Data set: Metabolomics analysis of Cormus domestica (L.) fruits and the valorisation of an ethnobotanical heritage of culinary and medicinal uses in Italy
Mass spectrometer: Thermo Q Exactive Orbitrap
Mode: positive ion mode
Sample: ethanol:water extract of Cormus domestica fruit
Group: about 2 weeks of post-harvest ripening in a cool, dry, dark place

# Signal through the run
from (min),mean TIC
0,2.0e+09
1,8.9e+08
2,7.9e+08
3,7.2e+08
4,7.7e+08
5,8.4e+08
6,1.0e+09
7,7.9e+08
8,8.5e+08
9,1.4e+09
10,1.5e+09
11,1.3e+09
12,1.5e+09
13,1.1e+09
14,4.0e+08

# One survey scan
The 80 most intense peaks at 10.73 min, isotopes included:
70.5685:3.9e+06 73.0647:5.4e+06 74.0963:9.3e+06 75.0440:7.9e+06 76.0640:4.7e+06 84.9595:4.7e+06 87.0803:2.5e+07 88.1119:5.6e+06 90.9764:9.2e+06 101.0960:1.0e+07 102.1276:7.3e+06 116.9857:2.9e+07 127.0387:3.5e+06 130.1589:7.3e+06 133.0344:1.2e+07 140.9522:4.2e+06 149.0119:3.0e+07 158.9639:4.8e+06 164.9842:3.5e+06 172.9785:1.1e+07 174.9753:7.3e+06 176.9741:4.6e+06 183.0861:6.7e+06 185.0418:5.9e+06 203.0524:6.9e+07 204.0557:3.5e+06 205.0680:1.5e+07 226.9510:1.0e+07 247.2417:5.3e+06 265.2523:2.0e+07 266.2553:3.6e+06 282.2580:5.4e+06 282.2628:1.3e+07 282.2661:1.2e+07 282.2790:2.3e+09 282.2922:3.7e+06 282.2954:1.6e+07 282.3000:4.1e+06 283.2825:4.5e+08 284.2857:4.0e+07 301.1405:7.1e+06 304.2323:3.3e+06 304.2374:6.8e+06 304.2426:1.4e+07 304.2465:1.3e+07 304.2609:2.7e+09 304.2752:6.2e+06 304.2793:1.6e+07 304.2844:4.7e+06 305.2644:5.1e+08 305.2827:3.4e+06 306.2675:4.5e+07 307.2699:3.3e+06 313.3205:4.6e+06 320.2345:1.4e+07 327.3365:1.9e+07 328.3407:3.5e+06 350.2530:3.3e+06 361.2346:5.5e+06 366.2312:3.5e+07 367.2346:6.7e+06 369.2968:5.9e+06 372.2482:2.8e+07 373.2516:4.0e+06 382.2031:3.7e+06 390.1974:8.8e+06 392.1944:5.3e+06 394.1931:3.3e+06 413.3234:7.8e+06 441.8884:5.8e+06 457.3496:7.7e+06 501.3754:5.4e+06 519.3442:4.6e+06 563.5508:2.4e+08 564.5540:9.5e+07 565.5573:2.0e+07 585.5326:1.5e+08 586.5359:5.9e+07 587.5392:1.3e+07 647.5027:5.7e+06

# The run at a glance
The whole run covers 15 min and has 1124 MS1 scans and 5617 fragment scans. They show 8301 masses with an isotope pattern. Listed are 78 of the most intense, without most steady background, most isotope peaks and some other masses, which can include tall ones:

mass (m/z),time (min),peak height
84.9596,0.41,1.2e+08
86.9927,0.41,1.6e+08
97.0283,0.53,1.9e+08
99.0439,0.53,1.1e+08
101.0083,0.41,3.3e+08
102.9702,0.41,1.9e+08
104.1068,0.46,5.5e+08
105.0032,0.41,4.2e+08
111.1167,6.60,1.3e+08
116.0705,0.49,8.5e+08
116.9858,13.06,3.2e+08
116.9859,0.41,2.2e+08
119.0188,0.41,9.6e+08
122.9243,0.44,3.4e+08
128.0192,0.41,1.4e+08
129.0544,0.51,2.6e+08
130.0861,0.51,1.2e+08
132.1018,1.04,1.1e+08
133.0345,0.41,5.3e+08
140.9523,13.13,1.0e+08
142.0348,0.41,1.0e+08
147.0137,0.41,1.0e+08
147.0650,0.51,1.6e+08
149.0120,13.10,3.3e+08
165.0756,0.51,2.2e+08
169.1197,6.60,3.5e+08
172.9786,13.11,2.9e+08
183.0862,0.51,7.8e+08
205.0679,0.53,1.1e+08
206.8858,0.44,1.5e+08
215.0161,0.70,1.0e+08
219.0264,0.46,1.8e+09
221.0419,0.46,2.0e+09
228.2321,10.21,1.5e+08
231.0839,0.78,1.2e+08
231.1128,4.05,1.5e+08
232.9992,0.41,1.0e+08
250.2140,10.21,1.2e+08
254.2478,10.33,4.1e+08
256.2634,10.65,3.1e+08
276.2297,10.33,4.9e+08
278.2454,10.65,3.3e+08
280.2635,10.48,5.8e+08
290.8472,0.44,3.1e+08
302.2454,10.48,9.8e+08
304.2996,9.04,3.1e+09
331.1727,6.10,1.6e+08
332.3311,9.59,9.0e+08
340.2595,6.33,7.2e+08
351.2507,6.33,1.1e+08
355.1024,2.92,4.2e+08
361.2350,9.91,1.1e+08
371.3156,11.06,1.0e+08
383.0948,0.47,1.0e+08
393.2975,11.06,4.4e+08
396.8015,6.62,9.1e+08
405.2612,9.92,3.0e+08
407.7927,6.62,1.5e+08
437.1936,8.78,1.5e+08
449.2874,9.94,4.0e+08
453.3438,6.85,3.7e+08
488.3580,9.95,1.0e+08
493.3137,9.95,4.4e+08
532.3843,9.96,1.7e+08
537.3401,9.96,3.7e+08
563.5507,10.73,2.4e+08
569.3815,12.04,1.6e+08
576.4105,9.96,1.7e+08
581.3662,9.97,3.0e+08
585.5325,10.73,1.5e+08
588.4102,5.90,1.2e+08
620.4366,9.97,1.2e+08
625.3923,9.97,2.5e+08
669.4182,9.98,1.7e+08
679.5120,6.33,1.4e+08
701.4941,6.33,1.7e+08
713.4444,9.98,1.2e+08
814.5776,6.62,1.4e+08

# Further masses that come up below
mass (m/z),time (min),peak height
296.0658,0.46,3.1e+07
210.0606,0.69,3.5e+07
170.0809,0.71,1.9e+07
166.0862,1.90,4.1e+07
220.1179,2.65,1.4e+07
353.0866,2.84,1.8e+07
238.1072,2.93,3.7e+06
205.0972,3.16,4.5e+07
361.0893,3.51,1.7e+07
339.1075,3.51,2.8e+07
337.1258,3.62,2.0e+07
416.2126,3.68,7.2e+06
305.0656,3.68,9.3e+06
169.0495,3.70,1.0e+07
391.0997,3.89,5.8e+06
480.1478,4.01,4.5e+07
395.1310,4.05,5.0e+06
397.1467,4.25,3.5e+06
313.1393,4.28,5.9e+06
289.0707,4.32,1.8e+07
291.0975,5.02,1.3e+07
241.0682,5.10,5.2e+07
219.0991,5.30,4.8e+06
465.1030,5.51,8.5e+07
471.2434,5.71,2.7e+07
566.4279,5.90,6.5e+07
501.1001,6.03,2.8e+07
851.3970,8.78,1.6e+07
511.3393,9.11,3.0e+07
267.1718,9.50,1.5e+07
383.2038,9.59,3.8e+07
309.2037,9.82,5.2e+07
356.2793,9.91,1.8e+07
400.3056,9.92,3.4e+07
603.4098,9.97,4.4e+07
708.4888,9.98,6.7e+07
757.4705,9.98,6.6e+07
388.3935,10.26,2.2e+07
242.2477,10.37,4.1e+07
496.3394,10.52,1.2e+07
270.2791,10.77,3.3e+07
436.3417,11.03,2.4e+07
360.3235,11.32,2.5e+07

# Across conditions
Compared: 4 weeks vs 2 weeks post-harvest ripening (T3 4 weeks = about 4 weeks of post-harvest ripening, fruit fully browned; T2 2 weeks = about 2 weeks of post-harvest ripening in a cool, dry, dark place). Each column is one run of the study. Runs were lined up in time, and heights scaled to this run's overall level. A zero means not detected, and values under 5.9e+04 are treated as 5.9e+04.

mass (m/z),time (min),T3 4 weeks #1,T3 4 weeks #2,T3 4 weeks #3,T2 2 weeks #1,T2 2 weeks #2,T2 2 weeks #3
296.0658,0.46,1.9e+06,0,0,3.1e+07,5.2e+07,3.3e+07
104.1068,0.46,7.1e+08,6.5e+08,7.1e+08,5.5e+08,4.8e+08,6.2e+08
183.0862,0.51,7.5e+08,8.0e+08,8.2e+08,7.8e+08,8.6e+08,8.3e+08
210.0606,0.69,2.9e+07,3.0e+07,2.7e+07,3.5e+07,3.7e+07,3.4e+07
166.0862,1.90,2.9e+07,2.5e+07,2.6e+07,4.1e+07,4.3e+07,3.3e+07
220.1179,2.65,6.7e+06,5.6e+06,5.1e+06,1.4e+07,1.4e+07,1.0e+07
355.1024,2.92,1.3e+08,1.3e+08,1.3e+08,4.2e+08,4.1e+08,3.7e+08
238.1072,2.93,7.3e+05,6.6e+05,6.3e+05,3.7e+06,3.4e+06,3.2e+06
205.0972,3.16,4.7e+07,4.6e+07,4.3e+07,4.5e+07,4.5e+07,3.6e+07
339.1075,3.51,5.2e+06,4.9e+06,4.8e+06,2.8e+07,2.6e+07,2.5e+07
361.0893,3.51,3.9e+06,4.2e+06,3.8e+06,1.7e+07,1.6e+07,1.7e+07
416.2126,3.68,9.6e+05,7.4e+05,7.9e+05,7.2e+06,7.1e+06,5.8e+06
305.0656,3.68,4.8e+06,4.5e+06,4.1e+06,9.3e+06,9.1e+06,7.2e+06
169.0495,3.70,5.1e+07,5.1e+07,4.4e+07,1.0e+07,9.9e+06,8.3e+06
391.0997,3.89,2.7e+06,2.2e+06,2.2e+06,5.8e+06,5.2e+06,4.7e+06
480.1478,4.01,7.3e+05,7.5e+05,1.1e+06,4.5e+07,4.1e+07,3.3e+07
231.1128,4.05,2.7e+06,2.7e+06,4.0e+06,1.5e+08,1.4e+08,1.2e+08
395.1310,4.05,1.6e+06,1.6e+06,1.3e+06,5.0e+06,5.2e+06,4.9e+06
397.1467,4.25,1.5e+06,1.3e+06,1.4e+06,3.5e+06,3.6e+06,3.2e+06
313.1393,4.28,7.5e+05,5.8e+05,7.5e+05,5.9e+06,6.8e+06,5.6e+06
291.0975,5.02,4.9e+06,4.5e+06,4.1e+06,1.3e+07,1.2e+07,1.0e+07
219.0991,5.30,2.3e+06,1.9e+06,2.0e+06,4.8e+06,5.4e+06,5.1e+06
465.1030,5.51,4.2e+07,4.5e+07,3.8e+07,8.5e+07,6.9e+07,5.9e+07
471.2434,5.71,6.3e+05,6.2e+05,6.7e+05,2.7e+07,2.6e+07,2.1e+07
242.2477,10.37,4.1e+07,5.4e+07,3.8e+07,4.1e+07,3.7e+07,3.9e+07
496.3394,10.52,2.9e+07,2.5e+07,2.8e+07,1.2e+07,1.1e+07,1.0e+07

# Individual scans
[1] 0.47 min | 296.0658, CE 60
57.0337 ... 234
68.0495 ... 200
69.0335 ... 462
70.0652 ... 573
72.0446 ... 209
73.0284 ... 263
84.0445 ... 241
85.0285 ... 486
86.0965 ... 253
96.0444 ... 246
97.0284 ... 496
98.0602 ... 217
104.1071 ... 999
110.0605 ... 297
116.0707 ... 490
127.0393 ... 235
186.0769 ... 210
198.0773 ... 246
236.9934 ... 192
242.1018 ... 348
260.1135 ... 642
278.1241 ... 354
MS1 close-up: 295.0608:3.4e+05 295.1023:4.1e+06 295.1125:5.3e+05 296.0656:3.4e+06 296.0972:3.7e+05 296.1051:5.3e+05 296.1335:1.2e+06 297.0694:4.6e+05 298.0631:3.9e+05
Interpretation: Likely Glycero-3-phosphocholine, C[N+](C)(C)CCOP(=O)([O-])OCC(O)CO (C8H20NO6P, [M+K]+). (p = 0.89). Class: Glycerophospholipids. This scan alone may not settle the call.
Peak formulas, by exact mass: 57.0337: C3H5O+; 68.0495: C4H6N+; 69.0335: C4H5O+; 70.0652: C4H8N+; 72.0446: C3H6NO+; 73.0284: C3H5O2+; 84.0445: C4H6NO+; 85.0285: C4H5O2+; 86.0965: C5H12N+; 96.0444: C5H6NO+; 97.0284: C5H5O2+; 98.0602: C5H8NO+; 104.1071: C5H14NO+ choline; 110.0605: C6H8NO+; 116.0707: C5H10NO2+; 127.0393: C6H7O3+; 236.9934: C5H11KO6P+ (loss of C3H9N)
Possible structures for C8H20NO6P [M+K]+ (probability): 0.89 Glycero-3-phosphocholine, C[N+](C)(C)CCOP(=O)([O-])OCC(O)CO; 0.11 something else

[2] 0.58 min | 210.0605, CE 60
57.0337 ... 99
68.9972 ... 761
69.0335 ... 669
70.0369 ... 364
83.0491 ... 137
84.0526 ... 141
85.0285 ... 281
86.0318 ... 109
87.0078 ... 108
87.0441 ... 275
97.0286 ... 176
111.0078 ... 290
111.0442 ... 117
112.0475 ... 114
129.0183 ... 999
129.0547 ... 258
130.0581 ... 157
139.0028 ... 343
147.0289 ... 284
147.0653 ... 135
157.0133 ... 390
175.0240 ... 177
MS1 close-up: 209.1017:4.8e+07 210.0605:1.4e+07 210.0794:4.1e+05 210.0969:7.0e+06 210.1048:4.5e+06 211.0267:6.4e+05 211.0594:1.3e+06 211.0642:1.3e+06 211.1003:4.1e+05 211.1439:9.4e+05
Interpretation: [M+NH4]+ of C6H8O7; best candidate, uncertain: Citric acid, O=C(O)CC(O)(CC(=O)O)C(=O)O. (p = 0.54).
Peak formulas, by exact mass: 57.0337: C3H5O+ (loss of C3H7NO6); 68.9972: C3HO2+; 69.0335: C4H5O+ (loss of C2H7NO6); 83.0491: C5H7O+ (loss of CH5NO6); 85.0285: C4H5O2+ (loss of C2H7NO5); 87.0078: C3H3O3+ (loss of C3H9NO4); 87.0441: C4H7O2+ (loss of C2H5NO5); 97.0286: C5H5O2+; 111.0078: C5H3O3+; 129.0183: C5H5O4+; 147.0289: C5H7O5+ (loss of CH5NO2); 157.0133: C6H5O5+ (loss of 2 H2O + NH3); 175.0240: C6H7O6+ (loss of H2O + NH3)
Possible structures for C6H8O7 [M+NH4]+ (probability): 0.54 Citric acid, O=C(O)CC(O)(CC(=O)O)C(=O)O; 0.08 2-(dioxiran-3-ylmethyl)-2-hydroxybutanedioic acid, O=C(O)CC(O)(CC1OO1)C(=O)O; 0.07 2-[(3R)-3,5,5-trihydroxy-2-oxooxolan-3-yl]acetic acid, O=C(O)CC1(O)CC(O)(O)OC1=O; 0.31 something else

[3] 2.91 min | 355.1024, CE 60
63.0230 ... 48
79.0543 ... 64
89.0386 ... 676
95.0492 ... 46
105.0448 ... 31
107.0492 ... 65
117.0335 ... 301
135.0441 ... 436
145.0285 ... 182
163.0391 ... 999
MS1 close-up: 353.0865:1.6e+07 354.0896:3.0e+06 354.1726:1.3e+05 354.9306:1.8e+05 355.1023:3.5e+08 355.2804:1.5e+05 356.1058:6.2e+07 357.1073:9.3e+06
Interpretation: C16H18O9, seen as [M+H]+. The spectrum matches Chlorogenic Acid, O=C(C=Cc1ccc(O)c(O)c1)OC1CC(O)(C(=O)O)CC(O)C1O (MSI level 2). Could also be Cryptochlorogenic acid (O=C(C=Cc1ccc(O)c(O)c1)OC1C(O)CC(O)(C(=O)O)CC1O). Belongs to Organic oxygen compounds / Organooxygen compounds.
Peak formulas, by exact mass: 63.0230: C5H3+; 79.0543: C6H7+; 89.0386: C7H5+; 95.0492: C6H7O+; 107.0492: C7H7O+; 117.0335: C8H5O+; 135.0441: C8H7O2+; 145.0285: C9H5O2+; 163.0391: C9H7O3+ (loss of C7H12O6)

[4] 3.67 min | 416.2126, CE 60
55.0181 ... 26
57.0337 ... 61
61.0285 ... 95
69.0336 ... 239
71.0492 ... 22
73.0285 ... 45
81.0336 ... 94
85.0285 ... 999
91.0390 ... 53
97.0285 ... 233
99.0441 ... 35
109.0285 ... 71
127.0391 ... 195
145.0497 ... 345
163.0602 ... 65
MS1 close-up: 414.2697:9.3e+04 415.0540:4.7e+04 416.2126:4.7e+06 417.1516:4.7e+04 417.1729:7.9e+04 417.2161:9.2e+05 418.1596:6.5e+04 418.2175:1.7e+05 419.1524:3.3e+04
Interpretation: [M+NH4]+ of C16H30O11; a weak lead is CCCCOC1OC(CO)C(OC2OC(CO)C(O)C(O)C2O)C(O)C1O or something close to it. (p = 0.52).
Peak formulas, by exact mass: 57.0337: C3H5O+; 61.0285: C2H5O2+; 69.0336: C4H5O+; 73.0285: C3H5O2+; 81.0336: C5H5O+; 85.0285: C4H5O2+; 91.0390: C3H7O3+; 97.0285: C5H5O2+; 109.0285: C6H5O2+; 127.0391: C6H7O3+; 145.0497: C6H9O4+; 163.0602: C6H11O5+
Possible structures for C16H30O11 [M+NH4]+ (probability): 0.34 CCCCOC1OC(CO)C(OC2OC(CO)C(O)C(O)C2O)C(O)C1O; 0.66 something else

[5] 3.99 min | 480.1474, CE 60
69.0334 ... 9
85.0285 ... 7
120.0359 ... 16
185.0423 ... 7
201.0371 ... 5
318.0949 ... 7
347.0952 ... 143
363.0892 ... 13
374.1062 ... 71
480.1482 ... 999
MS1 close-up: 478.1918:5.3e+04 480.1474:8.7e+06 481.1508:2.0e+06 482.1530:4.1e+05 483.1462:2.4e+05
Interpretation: [M+Na]+ of C20H27NO11: amygdalin, N#CC(OC1OC(COC2OC(CO)C(O)C(O)C2O)C(O)C(O)C1O)c1ccccc1, or an isomer much like it. (p = 0.96). Class: Organooxygen compounds.
Peak formulas, by exact mass: 69.0334: C4H5O+; 85.0285: C4H5O2+; 185.0423: C6H10NaO5+; 318.0949: C14H17NNaO6+ (loss of C6H10O5); 347.0952: C12H20NaO10+ (loss of C8H7NO); 363.0892: C12H20NaO11+ (loss of C8H7N); 374.1062: C13H21NNaO10+ (loss of C7H6O); 480.1482: C20H27NNaO11+ precursor
Possible structures for C20H27NO11 [M+Na]+ (probability): 0.38 amygdalin, N#CC(OC1OC(COC2OC(CO)C(O)C(O)C2O)C(O)C(O)C1O)c1ccccc1; 0.10 Eucalyptosin A, N#CC(OC1OC(CO)C(O)C(O)C1OC1OC(CO)C(O)C(O)C1O)c1ccccc1; 0.04 N#CC(OC1OC(CO)C(OC2OC(CO)C(O)C(O)C2O)C(O)C1O)c1ccccc1; 0.48 something else

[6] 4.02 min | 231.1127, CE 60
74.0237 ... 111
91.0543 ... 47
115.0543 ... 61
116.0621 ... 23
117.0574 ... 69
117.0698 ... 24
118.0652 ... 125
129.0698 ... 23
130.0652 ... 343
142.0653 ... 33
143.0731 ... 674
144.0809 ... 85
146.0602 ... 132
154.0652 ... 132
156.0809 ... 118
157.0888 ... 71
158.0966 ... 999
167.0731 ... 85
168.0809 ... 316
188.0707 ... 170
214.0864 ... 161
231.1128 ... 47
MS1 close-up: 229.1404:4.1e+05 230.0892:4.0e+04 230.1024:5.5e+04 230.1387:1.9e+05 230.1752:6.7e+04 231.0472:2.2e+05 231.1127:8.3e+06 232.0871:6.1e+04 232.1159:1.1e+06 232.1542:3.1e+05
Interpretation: Neutral formula C13H14N2O2 ([M+H]+); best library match Tetrahydroharman-3-carboxylic acid, SMILES CC1NC(C(=O)O)Cc2c1[nH]c1ccccc21. Compound class: Alkaloids and derivatives / Harmala alkaloids.
Peak formulas, by exact mass: 74.0237: C2H4NO2+ (loss of C11H11N); 115.0543: C9H7+ (loss of C4H8N2O2); 117.0698: C9H9+ (loss of C4H6N2O2); 118.0652: C8H8N+ (loss of C5H7NO2); 130.0652: C9H8N+ indolylmethyl (quinolinium); 142.0653: C10H8N+ (loss of C3H7NO2); 143.0731: C10H9N+•; 144.0809: C10H10N+ (loss of C3H5NO2); 146.0602: C9H8NO+ (loss of C4H7NO); 154.0652: C11H8N+ (loss of C2H7NO2); 156.0809: C11H10N+ (loss of C2H5NO2); 158.0966: C11H12N+ (loss of C2H3NO2); 168.0809: C12H10N+ (loss of CH5NO2); 188.0707: C11H10NO2+ (loss of C2H5N); 214.0864: C13H12NO2+ (loss of NH3); 231.1128: C13H15N2O2+ precursor

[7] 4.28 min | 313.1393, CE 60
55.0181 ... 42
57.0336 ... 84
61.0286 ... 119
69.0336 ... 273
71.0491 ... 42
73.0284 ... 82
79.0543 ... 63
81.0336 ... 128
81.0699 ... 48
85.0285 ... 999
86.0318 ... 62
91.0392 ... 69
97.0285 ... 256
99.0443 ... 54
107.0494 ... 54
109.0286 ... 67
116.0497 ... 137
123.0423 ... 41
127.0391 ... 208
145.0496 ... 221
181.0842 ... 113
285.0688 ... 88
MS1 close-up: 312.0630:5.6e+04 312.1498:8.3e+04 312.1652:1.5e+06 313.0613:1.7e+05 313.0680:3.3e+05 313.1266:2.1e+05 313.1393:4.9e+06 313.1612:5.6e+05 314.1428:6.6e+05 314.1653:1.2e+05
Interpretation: [M+NH4]+ of C14H17NO6; a weak lead is Prulaurasin, N#CC(OC1OC(CO)C(O)C(O)C1O)c1ccccc1 or something close to it. (p = 0.58). Class: Organooxygen compounds.
Peak formulas, by exact mass: 55.0181: C3H3O+; 57.0336: C3H5O+; 61.0286: C2H5O2+; 69.0336: C4H5O+; 71.0491: C4H7O+; 73.0284: C3H5O2+; 79.0543: C6H7+; 81.0336: C5H5O+; 81.0699: C6H9+; 85.0285: C4H5O2+; 91.0392: C3H7O3+; 97.0285: C5H5O2+; 99.0443: C5H7O2+; 107.0494: C7H7O+; 109.0286: C6H5O2+; 116.0497: C8H6N+ (loss of C6H15NO6); 127.0391: C6H7O3+ (loss of C8H14N2O3); 145.0496: C6H9O4+ (loss of C8H12N2O2)

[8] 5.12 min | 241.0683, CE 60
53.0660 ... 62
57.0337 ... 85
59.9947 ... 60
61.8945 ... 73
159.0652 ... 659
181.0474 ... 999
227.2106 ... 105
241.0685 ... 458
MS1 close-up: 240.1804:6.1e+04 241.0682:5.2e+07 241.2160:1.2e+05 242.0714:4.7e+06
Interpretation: Best structure, with high confidence: triacetin, CC(=O)OCC(COC(C)=O)OC(C)=O (C9H14O6, [M+Na]+). (p = 0.92). Class: Glycerolipids.
Peak formulas, by exact mass: 57.0337: C3H5O+ (loss of C6H9NaO5); 159.0652: C7H11O4+ (loss of C2H3NaO2); 181.0474: C7H10NaO4+ (loss of C2H4O2); 241.0685: C9H14NaO6+ precursor
Possible structures for C9H14O6 [M+Na]+ (probability): 0.92 triacetin, CC(=O)OCC(COC(C)=O)OC(C)=O; 0.08 something else

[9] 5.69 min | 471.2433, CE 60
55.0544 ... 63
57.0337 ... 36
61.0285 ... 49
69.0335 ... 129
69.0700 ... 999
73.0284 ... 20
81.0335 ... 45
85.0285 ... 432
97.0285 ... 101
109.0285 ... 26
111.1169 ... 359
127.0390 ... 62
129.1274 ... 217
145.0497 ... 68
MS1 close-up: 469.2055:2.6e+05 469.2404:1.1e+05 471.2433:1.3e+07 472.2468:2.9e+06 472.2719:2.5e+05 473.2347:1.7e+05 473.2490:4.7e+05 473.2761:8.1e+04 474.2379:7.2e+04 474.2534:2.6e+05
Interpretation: C20H38O12, [M+H]+, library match (level 2). SMILES CC(C)CCC(O)CCOC1OC(CO)C(O)C(O)C1OC1OC(CO)C(O)C(O)C1O A positional isomer or stereoisomer could give the same spectrum. Class: Fatty Acyls.
Peak formulas, by exact mass: 55.0544: C4H7+; 57.0337: C3H5O+; 61.0285: C2H5O2+; 69.0335: C4H5O+; 69.0700: C5H9+; 73.0284: C3H5O2+; 81.0335: C5H5O+; 85.0285: C4H5O2+; 97.0285: C5H5O2+; 109.0285: C6H5O2+; 111.1169: C8H15+; 127.0390: C6H7O3+; 129.1274: C8H17O+

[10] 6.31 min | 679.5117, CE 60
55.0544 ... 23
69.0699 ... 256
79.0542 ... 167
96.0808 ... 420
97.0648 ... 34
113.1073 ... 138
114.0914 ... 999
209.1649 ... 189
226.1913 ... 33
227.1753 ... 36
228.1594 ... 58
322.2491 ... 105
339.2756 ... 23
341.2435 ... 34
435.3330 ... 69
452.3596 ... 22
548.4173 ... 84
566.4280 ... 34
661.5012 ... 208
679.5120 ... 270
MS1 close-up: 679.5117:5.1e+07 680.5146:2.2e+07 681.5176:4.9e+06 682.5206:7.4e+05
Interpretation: Likely O=C1CCCCCNC(=O)CCCCCNC(=O)CCCCCNC(=O)CCCCCNC(=O)CCCCCNC(=O)CCCCCN1 (C36H66N6O6, [M+H]+). (p = 0.73). Class: Lactams.
Peak formulas, by exact mass: 69.0699: C5H9+; 79.0542: C6H7+; 96.0808: C6H10N+; 113.1073: C6H13N2+; 114.0914: C6H12NO+; 209.1649: C12H21N2O+; 228.1594: C12H22NO3+; 322.2491: C18H32N3O2+; 435.3330: C24H43N4O3+; 548.4173: C30H54N5O4+ (loss of C6H13NO2); 661.5012: C36H65N6O5+ (loss of H2O); 679.5120: C36H67N6O6+ precursor
Possible structures for C36H66N6O6 [M+H]+ (probability): 0.73 O=C1CCCCCNC(=O)CCCCCNC(=O)CCCCCNC(=O)CCCCCNC(=O)CCCCCNC(=O)CCCCCN1; 0.27 something else

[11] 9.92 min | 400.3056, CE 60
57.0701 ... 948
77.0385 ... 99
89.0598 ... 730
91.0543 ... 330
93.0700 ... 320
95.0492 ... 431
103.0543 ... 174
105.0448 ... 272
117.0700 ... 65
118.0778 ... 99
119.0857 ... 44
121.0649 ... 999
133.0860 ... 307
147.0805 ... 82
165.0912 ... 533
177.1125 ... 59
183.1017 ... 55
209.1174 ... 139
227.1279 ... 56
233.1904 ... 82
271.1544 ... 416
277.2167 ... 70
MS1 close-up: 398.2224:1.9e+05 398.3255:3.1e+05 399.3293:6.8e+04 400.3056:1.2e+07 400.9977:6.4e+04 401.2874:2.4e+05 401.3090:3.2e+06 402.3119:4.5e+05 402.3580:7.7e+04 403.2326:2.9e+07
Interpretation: Likely Triton X-45(n=4), CC(C)(C)CC(C)(C)c1ccc(OCCOCCOCCOCCO)cc1 (C22H38O5, [M+NH4]+). (p = 0.76). Class: Benzene and substituted derivatives.
Peak formulas, by exact mass: 57.0701: C4H9+; 77.0385: C6H5+ phenyl; 91.0543: C7H7+; 93.0700: C7H9+; 95.0492: C6H7O+; 103.0543: C8H7+; 117.0700: C9H9+; 119.0857: C9H11+; 121.0649: C8H9O+; 147.0805: C10H11O+; 165.0912: C10H13O2+; 183.1017: C10H15O3+; 209.1174: C12H17O3+; 227.1279: C12H19O4+ (loss of C10H23NO); 271.1544: C14H23O5+ (loss of C8H19N)
Possible structures for C22H38O5 [M+NH4]+ (probability): 0.76 Triton X-45(n=4), CC(C)(C)CC(C)(C)c1ccc(OCCOCCOCCOCCO)cc1; 0.24 something else

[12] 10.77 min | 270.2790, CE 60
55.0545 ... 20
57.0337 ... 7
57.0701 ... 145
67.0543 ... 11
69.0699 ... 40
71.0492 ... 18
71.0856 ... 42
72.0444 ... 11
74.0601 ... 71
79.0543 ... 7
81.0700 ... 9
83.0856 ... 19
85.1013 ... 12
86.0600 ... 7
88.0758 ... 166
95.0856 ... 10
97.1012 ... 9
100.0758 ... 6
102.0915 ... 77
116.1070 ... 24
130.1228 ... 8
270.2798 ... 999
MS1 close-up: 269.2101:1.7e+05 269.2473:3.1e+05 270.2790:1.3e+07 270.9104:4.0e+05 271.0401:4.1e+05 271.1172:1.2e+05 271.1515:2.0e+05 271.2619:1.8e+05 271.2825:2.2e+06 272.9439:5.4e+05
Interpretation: [M+H]+ of C17H35NO; a weak lead is Heptadecanamide, CCCCCCCCCCCCCCCCC(N)=O or something close to it. (p = 0.58). Class: Fatty Acyls.
Peak formulas, by exact mass: 55.0545: C4H7+; 57.0337: C3H5O+; 57.0701: C4H9+; 67.0543: C5H7+; 69.0699: C5H9+; 71.0492: C4H7O+ (loss of C13H29N); 71.0856: C5H11+ (loss of C12H25NO); 72.0444: C3H6NO+ (loss of C14H30); 74.0601: C3H8NO+ (loss of C14H28); 79.0543: C6H7+; 81.0700: C6H9+; 83.0856: C6H11+ (loss of C11H25NO); 85.1013: C6H13+ (loss of C11H23NO); 86.0600: C4H8NO+ (loss of C13H28); 88.0758: C4H10NO+ (loss of C13H26); 95.0856: C7H11+; 97.1012: C7H13+ (loss of C10H23NO); 102.0915: C5H12NO+ (loss of C12H24); 116.1070: C6H14NO+ (loss of C11H22); 130.1228: C7H16NO+ (loss of C10H20); 270.2798: C17H36NO+ precursor

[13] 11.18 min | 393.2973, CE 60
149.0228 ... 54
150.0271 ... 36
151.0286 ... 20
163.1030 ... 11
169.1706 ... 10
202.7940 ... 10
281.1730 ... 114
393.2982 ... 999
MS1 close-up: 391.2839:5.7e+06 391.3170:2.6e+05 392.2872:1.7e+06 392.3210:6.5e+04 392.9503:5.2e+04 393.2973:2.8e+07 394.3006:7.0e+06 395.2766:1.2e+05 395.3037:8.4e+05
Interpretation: Likely Di(2-ethylhexyl) adipate, CCCCC(CC)COC(=O)CCCCC(=O)OCC(CC)CCCC (C22H42O4, [M+Na]+). (p = 0.72). Class: Fatty Acyls.
Peak formulas, by exact mass: 281.1730: C14H26NaO4+ (loss of C8H16); 393.2982: C22H42NaO4+ precursor
Possible structures for C22H42O4 [M+Na]+ (probability): 0.72 Di(2-ethylhexyl) adipate, CCCCC(CC)COC(=O)CCCCC(=O)OCC(CC)CCCC; 0.07 Dioctyl adipate, CCCCCCCCOC(=O)CCCCC(=O)OCCCCCCCC; 0.05 bis(6-methylheptyl) hexanedioate, CC(C)CCCCCOC(=O)CCCCC(=O)OCCCCCC(C)C; 0.16 something else

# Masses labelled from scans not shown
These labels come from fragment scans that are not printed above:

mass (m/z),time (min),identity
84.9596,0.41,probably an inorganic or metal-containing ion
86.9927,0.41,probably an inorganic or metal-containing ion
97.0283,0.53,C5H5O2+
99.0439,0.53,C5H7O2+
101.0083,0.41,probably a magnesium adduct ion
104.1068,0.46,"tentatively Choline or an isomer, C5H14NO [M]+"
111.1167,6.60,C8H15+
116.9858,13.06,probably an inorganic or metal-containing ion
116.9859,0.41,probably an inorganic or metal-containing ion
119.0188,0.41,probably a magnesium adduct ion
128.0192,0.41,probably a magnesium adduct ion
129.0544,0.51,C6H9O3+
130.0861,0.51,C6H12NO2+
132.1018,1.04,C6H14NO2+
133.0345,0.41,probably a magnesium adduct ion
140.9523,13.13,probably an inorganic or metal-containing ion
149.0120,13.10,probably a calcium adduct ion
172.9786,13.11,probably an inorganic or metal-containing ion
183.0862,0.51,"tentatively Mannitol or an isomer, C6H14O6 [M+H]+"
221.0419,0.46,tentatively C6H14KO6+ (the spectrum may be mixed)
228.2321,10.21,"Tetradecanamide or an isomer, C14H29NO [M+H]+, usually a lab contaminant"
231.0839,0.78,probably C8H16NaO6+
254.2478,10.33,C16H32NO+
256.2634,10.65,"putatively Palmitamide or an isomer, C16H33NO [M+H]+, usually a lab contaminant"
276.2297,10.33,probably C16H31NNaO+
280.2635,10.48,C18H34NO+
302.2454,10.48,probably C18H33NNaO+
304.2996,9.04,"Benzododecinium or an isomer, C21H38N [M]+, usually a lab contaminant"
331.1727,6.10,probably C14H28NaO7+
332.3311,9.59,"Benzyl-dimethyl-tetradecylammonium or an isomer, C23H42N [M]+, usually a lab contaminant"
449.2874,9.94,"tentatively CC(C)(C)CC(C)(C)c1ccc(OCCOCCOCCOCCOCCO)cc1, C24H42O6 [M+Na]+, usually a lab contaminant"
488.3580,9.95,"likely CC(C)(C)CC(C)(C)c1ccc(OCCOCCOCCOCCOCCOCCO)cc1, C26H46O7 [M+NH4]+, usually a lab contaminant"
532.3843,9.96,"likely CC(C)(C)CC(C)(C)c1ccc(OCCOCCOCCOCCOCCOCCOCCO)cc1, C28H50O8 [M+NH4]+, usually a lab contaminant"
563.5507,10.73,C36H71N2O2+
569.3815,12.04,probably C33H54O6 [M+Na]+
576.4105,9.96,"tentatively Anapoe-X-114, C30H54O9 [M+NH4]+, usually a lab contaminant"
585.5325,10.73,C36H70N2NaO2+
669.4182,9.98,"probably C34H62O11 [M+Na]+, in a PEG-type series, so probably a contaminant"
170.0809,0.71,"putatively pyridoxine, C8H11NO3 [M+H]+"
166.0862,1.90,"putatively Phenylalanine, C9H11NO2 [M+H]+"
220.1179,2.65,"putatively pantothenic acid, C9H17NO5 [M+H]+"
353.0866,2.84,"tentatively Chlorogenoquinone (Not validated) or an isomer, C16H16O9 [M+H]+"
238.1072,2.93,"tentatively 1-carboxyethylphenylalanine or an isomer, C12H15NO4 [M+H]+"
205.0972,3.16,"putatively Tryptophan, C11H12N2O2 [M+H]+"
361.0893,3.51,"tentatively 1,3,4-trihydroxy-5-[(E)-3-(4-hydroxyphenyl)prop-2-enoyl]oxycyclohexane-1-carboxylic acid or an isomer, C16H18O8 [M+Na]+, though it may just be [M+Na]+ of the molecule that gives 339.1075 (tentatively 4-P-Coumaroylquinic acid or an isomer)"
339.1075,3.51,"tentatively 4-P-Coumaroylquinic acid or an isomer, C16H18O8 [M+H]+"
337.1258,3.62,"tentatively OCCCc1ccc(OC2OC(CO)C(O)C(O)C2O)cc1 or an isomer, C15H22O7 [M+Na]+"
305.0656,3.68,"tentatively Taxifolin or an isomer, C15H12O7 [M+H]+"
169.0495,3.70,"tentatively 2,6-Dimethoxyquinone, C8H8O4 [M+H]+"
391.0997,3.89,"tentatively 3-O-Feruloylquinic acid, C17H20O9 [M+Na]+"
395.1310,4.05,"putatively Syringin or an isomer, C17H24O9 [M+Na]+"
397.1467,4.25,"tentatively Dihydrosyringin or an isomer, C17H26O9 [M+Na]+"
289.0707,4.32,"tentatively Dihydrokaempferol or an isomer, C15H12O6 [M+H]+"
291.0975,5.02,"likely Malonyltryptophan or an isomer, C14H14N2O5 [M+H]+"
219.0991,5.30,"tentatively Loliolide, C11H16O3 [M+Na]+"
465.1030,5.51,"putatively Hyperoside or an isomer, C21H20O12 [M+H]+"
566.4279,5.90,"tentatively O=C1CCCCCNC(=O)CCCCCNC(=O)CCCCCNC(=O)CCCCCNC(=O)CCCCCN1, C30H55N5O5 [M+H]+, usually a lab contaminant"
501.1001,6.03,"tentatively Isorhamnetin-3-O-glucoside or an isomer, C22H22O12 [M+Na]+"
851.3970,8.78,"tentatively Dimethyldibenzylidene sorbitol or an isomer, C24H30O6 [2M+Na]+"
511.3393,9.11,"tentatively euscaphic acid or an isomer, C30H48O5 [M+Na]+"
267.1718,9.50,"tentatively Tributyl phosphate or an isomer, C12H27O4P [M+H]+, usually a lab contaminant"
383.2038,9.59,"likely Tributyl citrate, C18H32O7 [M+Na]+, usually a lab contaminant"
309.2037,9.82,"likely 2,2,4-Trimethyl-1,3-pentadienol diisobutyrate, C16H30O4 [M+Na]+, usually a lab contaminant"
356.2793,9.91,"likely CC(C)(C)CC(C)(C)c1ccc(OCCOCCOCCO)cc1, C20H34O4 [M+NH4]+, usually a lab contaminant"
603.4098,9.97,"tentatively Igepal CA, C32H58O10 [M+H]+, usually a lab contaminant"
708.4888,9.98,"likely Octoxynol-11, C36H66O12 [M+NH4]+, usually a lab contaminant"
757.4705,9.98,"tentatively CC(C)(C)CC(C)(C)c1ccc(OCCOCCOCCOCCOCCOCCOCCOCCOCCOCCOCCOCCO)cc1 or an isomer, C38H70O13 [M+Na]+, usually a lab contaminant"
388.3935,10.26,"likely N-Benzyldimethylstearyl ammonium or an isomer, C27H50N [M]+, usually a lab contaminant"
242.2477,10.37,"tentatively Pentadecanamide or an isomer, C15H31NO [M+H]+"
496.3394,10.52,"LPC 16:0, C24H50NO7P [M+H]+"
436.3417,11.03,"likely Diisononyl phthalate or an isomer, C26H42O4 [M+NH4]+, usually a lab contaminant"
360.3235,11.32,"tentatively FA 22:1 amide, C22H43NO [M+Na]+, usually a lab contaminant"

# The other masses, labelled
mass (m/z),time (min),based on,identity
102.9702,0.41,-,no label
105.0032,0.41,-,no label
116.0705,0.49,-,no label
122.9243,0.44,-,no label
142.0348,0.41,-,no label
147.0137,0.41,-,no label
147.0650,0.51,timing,probably [M+H-2H2O]+ of the molecule that gives 183.0862 (tentatively Mannitol or an isomer)
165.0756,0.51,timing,probably [M+H-H2O]+ of the molecule that gives 183.0862 (tentatively Mannitol or an isomer)
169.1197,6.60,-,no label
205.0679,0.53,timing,probably [M+Na]+ of the molecule that gives 183.0862 (tentatively Mannitol or an isomer)
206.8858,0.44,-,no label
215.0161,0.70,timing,probably [M+Na]+ of the molecule that gives 210.0606 (tentatively Citric acid)
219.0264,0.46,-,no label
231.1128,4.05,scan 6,"putatively Tetrahydroharman-3-carboxylic acid, C13H14N2O2 [M+H]+"
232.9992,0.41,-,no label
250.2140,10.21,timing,"probably [M+Na]+ of the molecule that gives 228.2321 (Tetradecanamide or an isomer), usually a lab contaminant"
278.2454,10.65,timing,"probably [M+Na]+ of the molecule that gives 256.2634 (putatively Palmitamide or an isomer), usually a lab contaminant"
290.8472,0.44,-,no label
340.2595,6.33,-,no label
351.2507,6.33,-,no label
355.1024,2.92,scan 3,"putatively Chlorogenic Acid or an isomer, C16H18O9 [M+H]+"
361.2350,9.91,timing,"probably [M+Na]+ of the molecule that gives 356.2793 (likely CC(C)(C)CC(C)(C)c1ccc(OCCOCCOCCO)cc1), usually a lab contaminant"
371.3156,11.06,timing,"probably [M+H]+ of the molecule that gives 393.2975 (likely Di(2-ethylhexyl) adipate), usually a lab contaminant"
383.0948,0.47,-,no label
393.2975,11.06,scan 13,"likely Di(2-ethylhexyl) adipate, C22H42O4 [M+Na]+, usually a lab contaminant"
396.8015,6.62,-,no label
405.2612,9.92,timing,"probably [M+Na]+ of the molecule that gives 400.3056 (likely Triton X-45(n=4)), usually a lab contaminant"
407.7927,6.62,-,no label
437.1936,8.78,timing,probably [M+Na]+ of the molecule that gives 851.3970 (tentatively Dimethyldibenzylidene sorbitol or an isomer)
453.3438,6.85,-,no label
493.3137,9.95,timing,"probably [M+Na]+ of the molecule that gives 488.3580 (C26H46O7), usually a lab contaminant"
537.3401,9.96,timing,"probably [M+Na]+ of the molecule that gives 532.3843 (C28H50O8), usually a lab contaminant"
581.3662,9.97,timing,"probably [M+Na]+ of the molecule that gives 576.4105 (tentatively Anapoe-X-114), usually a lab contaminant"
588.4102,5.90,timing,"probably [M+Na]+ of the molecule that gives 566.4279 (C30H55N5O5), usually a lab contaminant"
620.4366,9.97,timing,"probably [M+NH4]+ of the molecule that gives 603.4098 (tentatively Igepal CA), usually a lab contaminant"
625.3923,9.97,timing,"probably [M+Na]+ of the molecule that gives 603.4098 (tentatively Igepal CA), usually a lab contaminant"
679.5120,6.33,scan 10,"likely O=C1CCCCCNC(=O)CCCCCNC(=O)CCCCCNC(=O)CCCCCNC(=O)CCCCCNC(=O)CCCCCN1, C36H66N6O6 [M+H]+, usually a lab contaminant"
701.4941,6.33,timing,"probably [M+Na]+ of the molecule that gives 679.5120 (C36H66N6O6), usually a lab contaminant"
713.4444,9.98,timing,"probably [M+Na]+ of the molecule that gives 708.4888 (likely Octoxynol-11), usually a lab contaminant"
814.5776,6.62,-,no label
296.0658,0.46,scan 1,"likely Glycero-3-phosphocholine, C8H20NO6P [M+K]+"
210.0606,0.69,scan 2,"tentatively Citric acid, C6H8O7 [M+NH4]+"
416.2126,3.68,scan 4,"tentatively CCCCOC1OC(CO)C(OC2OC(CO)C(O)C(O)C2O)C(O)C1O or an isomer, C16H30O11 [M+NH4]+"
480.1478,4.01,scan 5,"amygdalin or an isomer, C20H27NO11 [M+Na]+"
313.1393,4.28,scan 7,"tentatively Prulaurasin or an isomer, C14H17NO6 [M+NH4]+"
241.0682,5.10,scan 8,"triacetin, C9H14O6 [M+Na]+"
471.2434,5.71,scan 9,"putatively CC(C)CCC(O)CCOC1OC(CO)C(O)C(O)C1OC1OC(CO)C(O)C(O)C1O or an isomer, C20H38O12 [M+H]+"
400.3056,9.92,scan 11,"likely Triton X-45(n=4), C22H38O5 [M+NH4]+, usually a lab contaminant"
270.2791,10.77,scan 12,"tentatively Heptadecanamide or an isomer, C17H35NO [M+H]+, usually a lab contaminant"

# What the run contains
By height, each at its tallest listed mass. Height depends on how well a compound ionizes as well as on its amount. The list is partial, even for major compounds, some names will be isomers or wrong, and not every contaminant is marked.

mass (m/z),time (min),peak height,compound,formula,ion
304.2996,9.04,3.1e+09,"Benzododecinium or an isomer, usually a lab contaminant",C21H38N,[M]+
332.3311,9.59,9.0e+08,"Benzyl-dimethyl-tetradecylammonium or an isomer, usually a lab contaminant",C23H42N,[M]+
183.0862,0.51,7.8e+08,tentatively Mannitol or an isomer,C6H14O6,[M+H]+
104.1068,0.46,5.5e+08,tentatively Choline or an isomer,C5H14NO,[M]+
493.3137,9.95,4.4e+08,"likely CC(C)(C)CC(C)(C)c1ccc(OCCOCCOCCOCCOCCOCCO)cc1, usually a lab contaminant",C26H46O7,probably [M+Na]+
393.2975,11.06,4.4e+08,"likely Di(2-ethylhexyl) adipate, usually a lab contaminant",C22H42O4,[M+Na]+
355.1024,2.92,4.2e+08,putatively Chlorogenic Acid or an isomer,C16H18O9,[M+H]+
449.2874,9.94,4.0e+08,"tentatively CC(C)(C)CC(C)(C)c1ccc(OCCOCCOCCOCCOCCO)cc1, usually a lab contaminant",C24H42O6,[M+Na]+
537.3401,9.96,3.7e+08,"likely CC(C)(C)CC(C)(C)c1ccc(OCCOCCOCCOCCOCCOCCOCCO)cc1, usually a lab contaminant",C28H50O8,probably [M+Na]+
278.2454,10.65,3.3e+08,"putatively Palmitamide or an isomer, usually a lab contaminant",C16H33NO,probably [M+Na]+
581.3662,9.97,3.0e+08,"tentatively Anapoe-X-114, usually a lab contaminant",C30H54O9,probably [M+Na]+
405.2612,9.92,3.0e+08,"likely Triton X-45(n=4), usually a lab contaminant",C22H38O5,probably [M+Na]+
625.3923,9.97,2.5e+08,"tentatively Igepal CA, usually a lab contaminant",C32H58O10,probably [M+Na]+
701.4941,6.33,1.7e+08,"likely O=C1CCCCCNC(=O)CCCCCNC(=O)CCCCCNC(=O)CCCCCNC(=O)CCCCCNC(=O)CCCCCN1, usually a lab contaminant",C36H66N6O6,probably [M+Na]+
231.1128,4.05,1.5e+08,putatively Tetrahydroharman-3-carboxylic acid,C13H14N2O2,[M+H]+
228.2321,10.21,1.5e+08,"Tetradecanamide or an isomer, usually a lab contaminant",C14H29NO,[M+H]+
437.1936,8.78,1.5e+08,tentatively Dimethyldibenzylidene sorbitol or an isomer,C24H30O6,probably [M+Na]+
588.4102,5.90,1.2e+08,"tentatively O=C1CCCCCNC(=O)CCCCCNC(=O)CCCCCNC(=O)CCCCCNC(=O)CCCCCN1, usually a lab contaminant",C30H55N5O5,probably [M+Na]+
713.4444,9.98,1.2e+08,"likely Octoxynol-11, usually a lab contaminant",C36H66O12,probably [M+Na]+
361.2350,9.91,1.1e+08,"likely CC(C)(C)CC(C)(C)c1ccc(OCCOCCOCCO)cc1, usually a lab contaminant",C20H34O4,probably [M+Na]+
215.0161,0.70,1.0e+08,tentatively Citric acid,C6H8O7,probably [M+Na]+
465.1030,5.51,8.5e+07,putatively Hyperoside or an isomer,C21H20O12,[M+H]+
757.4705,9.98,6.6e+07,"tentatively CC(C)(C)CC(C)(C)c1ccc(OCCOCCOCCOCCOCCOCCOCCOCCOCCOCCOCCOCCO)cc1 or an isomer, usually a lab contaminant",C38H70O13,[M+Na]+
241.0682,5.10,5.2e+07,triacetin,C9H14O6,[M+Na]+
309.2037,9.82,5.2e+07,"likely 2,2,4-Trimethyl-1,3-pentadienol diisobutyrate, usually a lab contaminant",C16H30O4,[M+Na]+
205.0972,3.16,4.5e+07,putatively Tryptophan,C11H12N2O2,[M+H]+
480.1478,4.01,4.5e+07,amygdalin or an isomer,C20H27NO11,[M+Na]+
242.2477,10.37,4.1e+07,tentatively Pentadecanamide or an isomer,C15H31NO,[M+H]+
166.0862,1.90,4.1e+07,putatively Phenylalanine,C9H11NO2,[M+H]+
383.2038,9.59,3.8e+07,"likely Tributyl citrate, usually a lab contaminant",C18H32O7,[M+Na]+
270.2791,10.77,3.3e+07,"tentatively Heptadecanamide or an isomer, usually a lab contaminant",C17H35NO,[M+H]+
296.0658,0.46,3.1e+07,likely Glycero-3-phosphocholine,C8H20NO6P,[M+K]+
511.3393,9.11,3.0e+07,tentatively euscaphic acid or an isomer,C30H48O5,[M+Na]+
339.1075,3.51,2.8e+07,tentatively 4-P-Coumaroylquinic acid or an isomer,C16H18O8,[M+H]+
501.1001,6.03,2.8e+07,tentatively Isorhamnetin-3-O-glucoside or an isomer,C22H22O12,[M+Na]+
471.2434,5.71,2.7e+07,putatively CC(C)CCC(O)CCOC1OC(CO)C(O)C(O)C1OC1OC(CO)C(O)C(O)C1O or an isomer,C20H38O12,[M+H]+
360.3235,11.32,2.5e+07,"tentatively FA 22:1 amide, usually a lab contaminant",C22H43NO,[M+Na]+
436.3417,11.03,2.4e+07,"likely Diisononyl phthalate or an isomer, usually a lab contaminant",C26H42O4,[M+NH4]+
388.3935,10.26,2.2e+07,"likely N-Benzyldimethylstearyl ammonium or an isomer, usually a lab contaminant",C27H50N,[M]+
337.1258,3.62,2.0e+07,tentatively OCCCc1ccc(OC2OC(CO)C(O)C(O)C2O)cc1 or an isomer,C15H22O7,[M+Na]+
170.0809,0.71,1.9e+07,putatively pyridoxine,C8H11NO3,[M+H]+
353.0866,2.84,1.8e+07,tentatively Chlorogenoquinone (Not validated) or an isomer,C16H16O9,[M+H]+
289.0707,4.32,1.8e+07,tentatively Dihydrokaempferol or an isomer,C15H12O6,[M+H]+
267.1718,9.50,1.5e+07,"tentatively Tributyl phosphate or an isomer, usually a lab contaminant",C12H27O4P,[M+H]+

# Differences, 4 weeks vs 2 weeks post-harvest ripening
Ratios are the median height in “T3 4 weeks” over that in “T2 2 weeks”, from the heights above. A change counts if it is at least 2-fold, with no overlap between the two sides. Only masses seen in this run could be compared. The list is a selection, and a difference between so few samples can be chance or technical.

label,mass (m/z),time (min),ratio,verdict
"tentatively 2,6-Dimethoxyquinone, C8H8O4 [M+H]+",169.0495,3.70,5.2,up in T3 4 weeks
"LPC 16:0, C24H50NO7P [M+H]+",496.3394,10.52,2.5,up in T3 4 weeks
"tentatively Choline or an isomer, C5H14NO [M]+",104.1068,0.46,1.3,no clear difference
"tentatively Pentadecanamide or an isomer, C15H31NO [M+H]+",242.2477,10.37,1.1,no clear difference
"putatively Tryptophan, C11H12N2O2 [M+H]+",205.0972,3.16,1,no clear difference
"tentatively Mannitol or an isomer, C6H14O6 [M+H]+",183.0862,0.51,0.96,no clear difference
"tentatively Citric acid, C6H8O7 [M+NH4]+",210.0606,0.69,0.83,no clear difference
"putatively Phenylalanine, C9H11NO2 [M+H]+",166.0862,1.90,0.63,no clear difference
"putatively Hyperoside or an isomer, C21H20O12 [M+H]+",465.1030,5.51,0.61,no clear difference
"tentatively Taxifolin or an isomer, C15H12O7 [M+H]+",305.0656,3.68,0.49,down in T3 4 weeks
"tentatively 3-O-Feruloylquinic acid, C17H20O9 [M+Na]+",391.0997,3.89,0.42,down in T3 4 weeks
"putatively pantothenic acid, C9H17NO5 [M+H]+",220.1179,2.65,0.4,down in T3 4 weeks
"tentatively Dihydrosyringin or an isomer, C17H26O9 [M+Na]+",397.1467,4.25,0.4,down in T3 4 weeks
"tentatively Loliolide, C11H16O3 [M+Na]+",219.0991,5.30,0.39,down in T3 4 weeks
"likely Malonyltryptophan or an isomer, C14H14N2O5 [M+H]+",291.0975,5.02,0.38,down in T3 4 weeks
"putatively Syringin or an isomer, C17H24O9 [M+Na]+",395.1310,4.05,0.32,down in T3 4 weeks
"putatively Chlorogenic Acid or an isomer, C16H18O9 [M+H]+",355.1024,2.92,0.32,down in T3 4 weeks
"tentatively 1,3,4-trihydroxy-5-[(E)-3-(4-hydroxyphenyl)prop-2-enoyl]oxycyclohexane-1-carboxylic acid or an isomer, C16H18O8 [M+Na]+, though it may just be [M+Na]+ of the molecule that gives 339.1075 (tentatively 4-P-Coumaroylquinic acid or an isomer)",361.0893,3.51,0.23,down in T3 4 weeks
"tentatively 1-carboxyethylphenylalanine or an isomer, C12H15NO4 [M+H]+",238.1072,2.93,0.19,down in T3 4 weeks
"tentatively 4-P-Coumaroylquinic acid or an isomer, C16H18O8 [M+H]+",339.1075,3.51,0.19,down in T3 4 weeks
"tentatively Prulaurasin or an isomer, C14H17NO6 [M+NH4]+",313.1393,4.28,0.13,down in T3 4 weeks
"tentatively CCCCOC1OC(CO)C(OC2OC(CO)C(O)C(O)C2O)C(O)C1O or an isomer, C16H30O11 [M+NH4]+",416.2126,3.68,0.11,down in T3 4 weeks
"putatively CC(C)CCC(O)CCOC1OC(CO)C(O)C(O)C1OC1OC(CO)C(O)C(O)C1O or an isomer, C20H38O12 [M+H]+",471.2434,5.71,0.024,down in T3 4 weeks
"putatively Tetrahydroharman-3-carboxylic acid, C13H14N2O2 [M+H]+",231.1128,4.05,0.019,down in T3 4 weeks
"amygdalin or an isomer, C20H27NO11 [M+Na]+",480.1478,4.01,0.018,down in T3 4 weeks
"likely Glycero-3-phosphocholine, C8H20NO6P [M+K]+",296.0658,0.46,under 0.0018,down in T3 4 weeks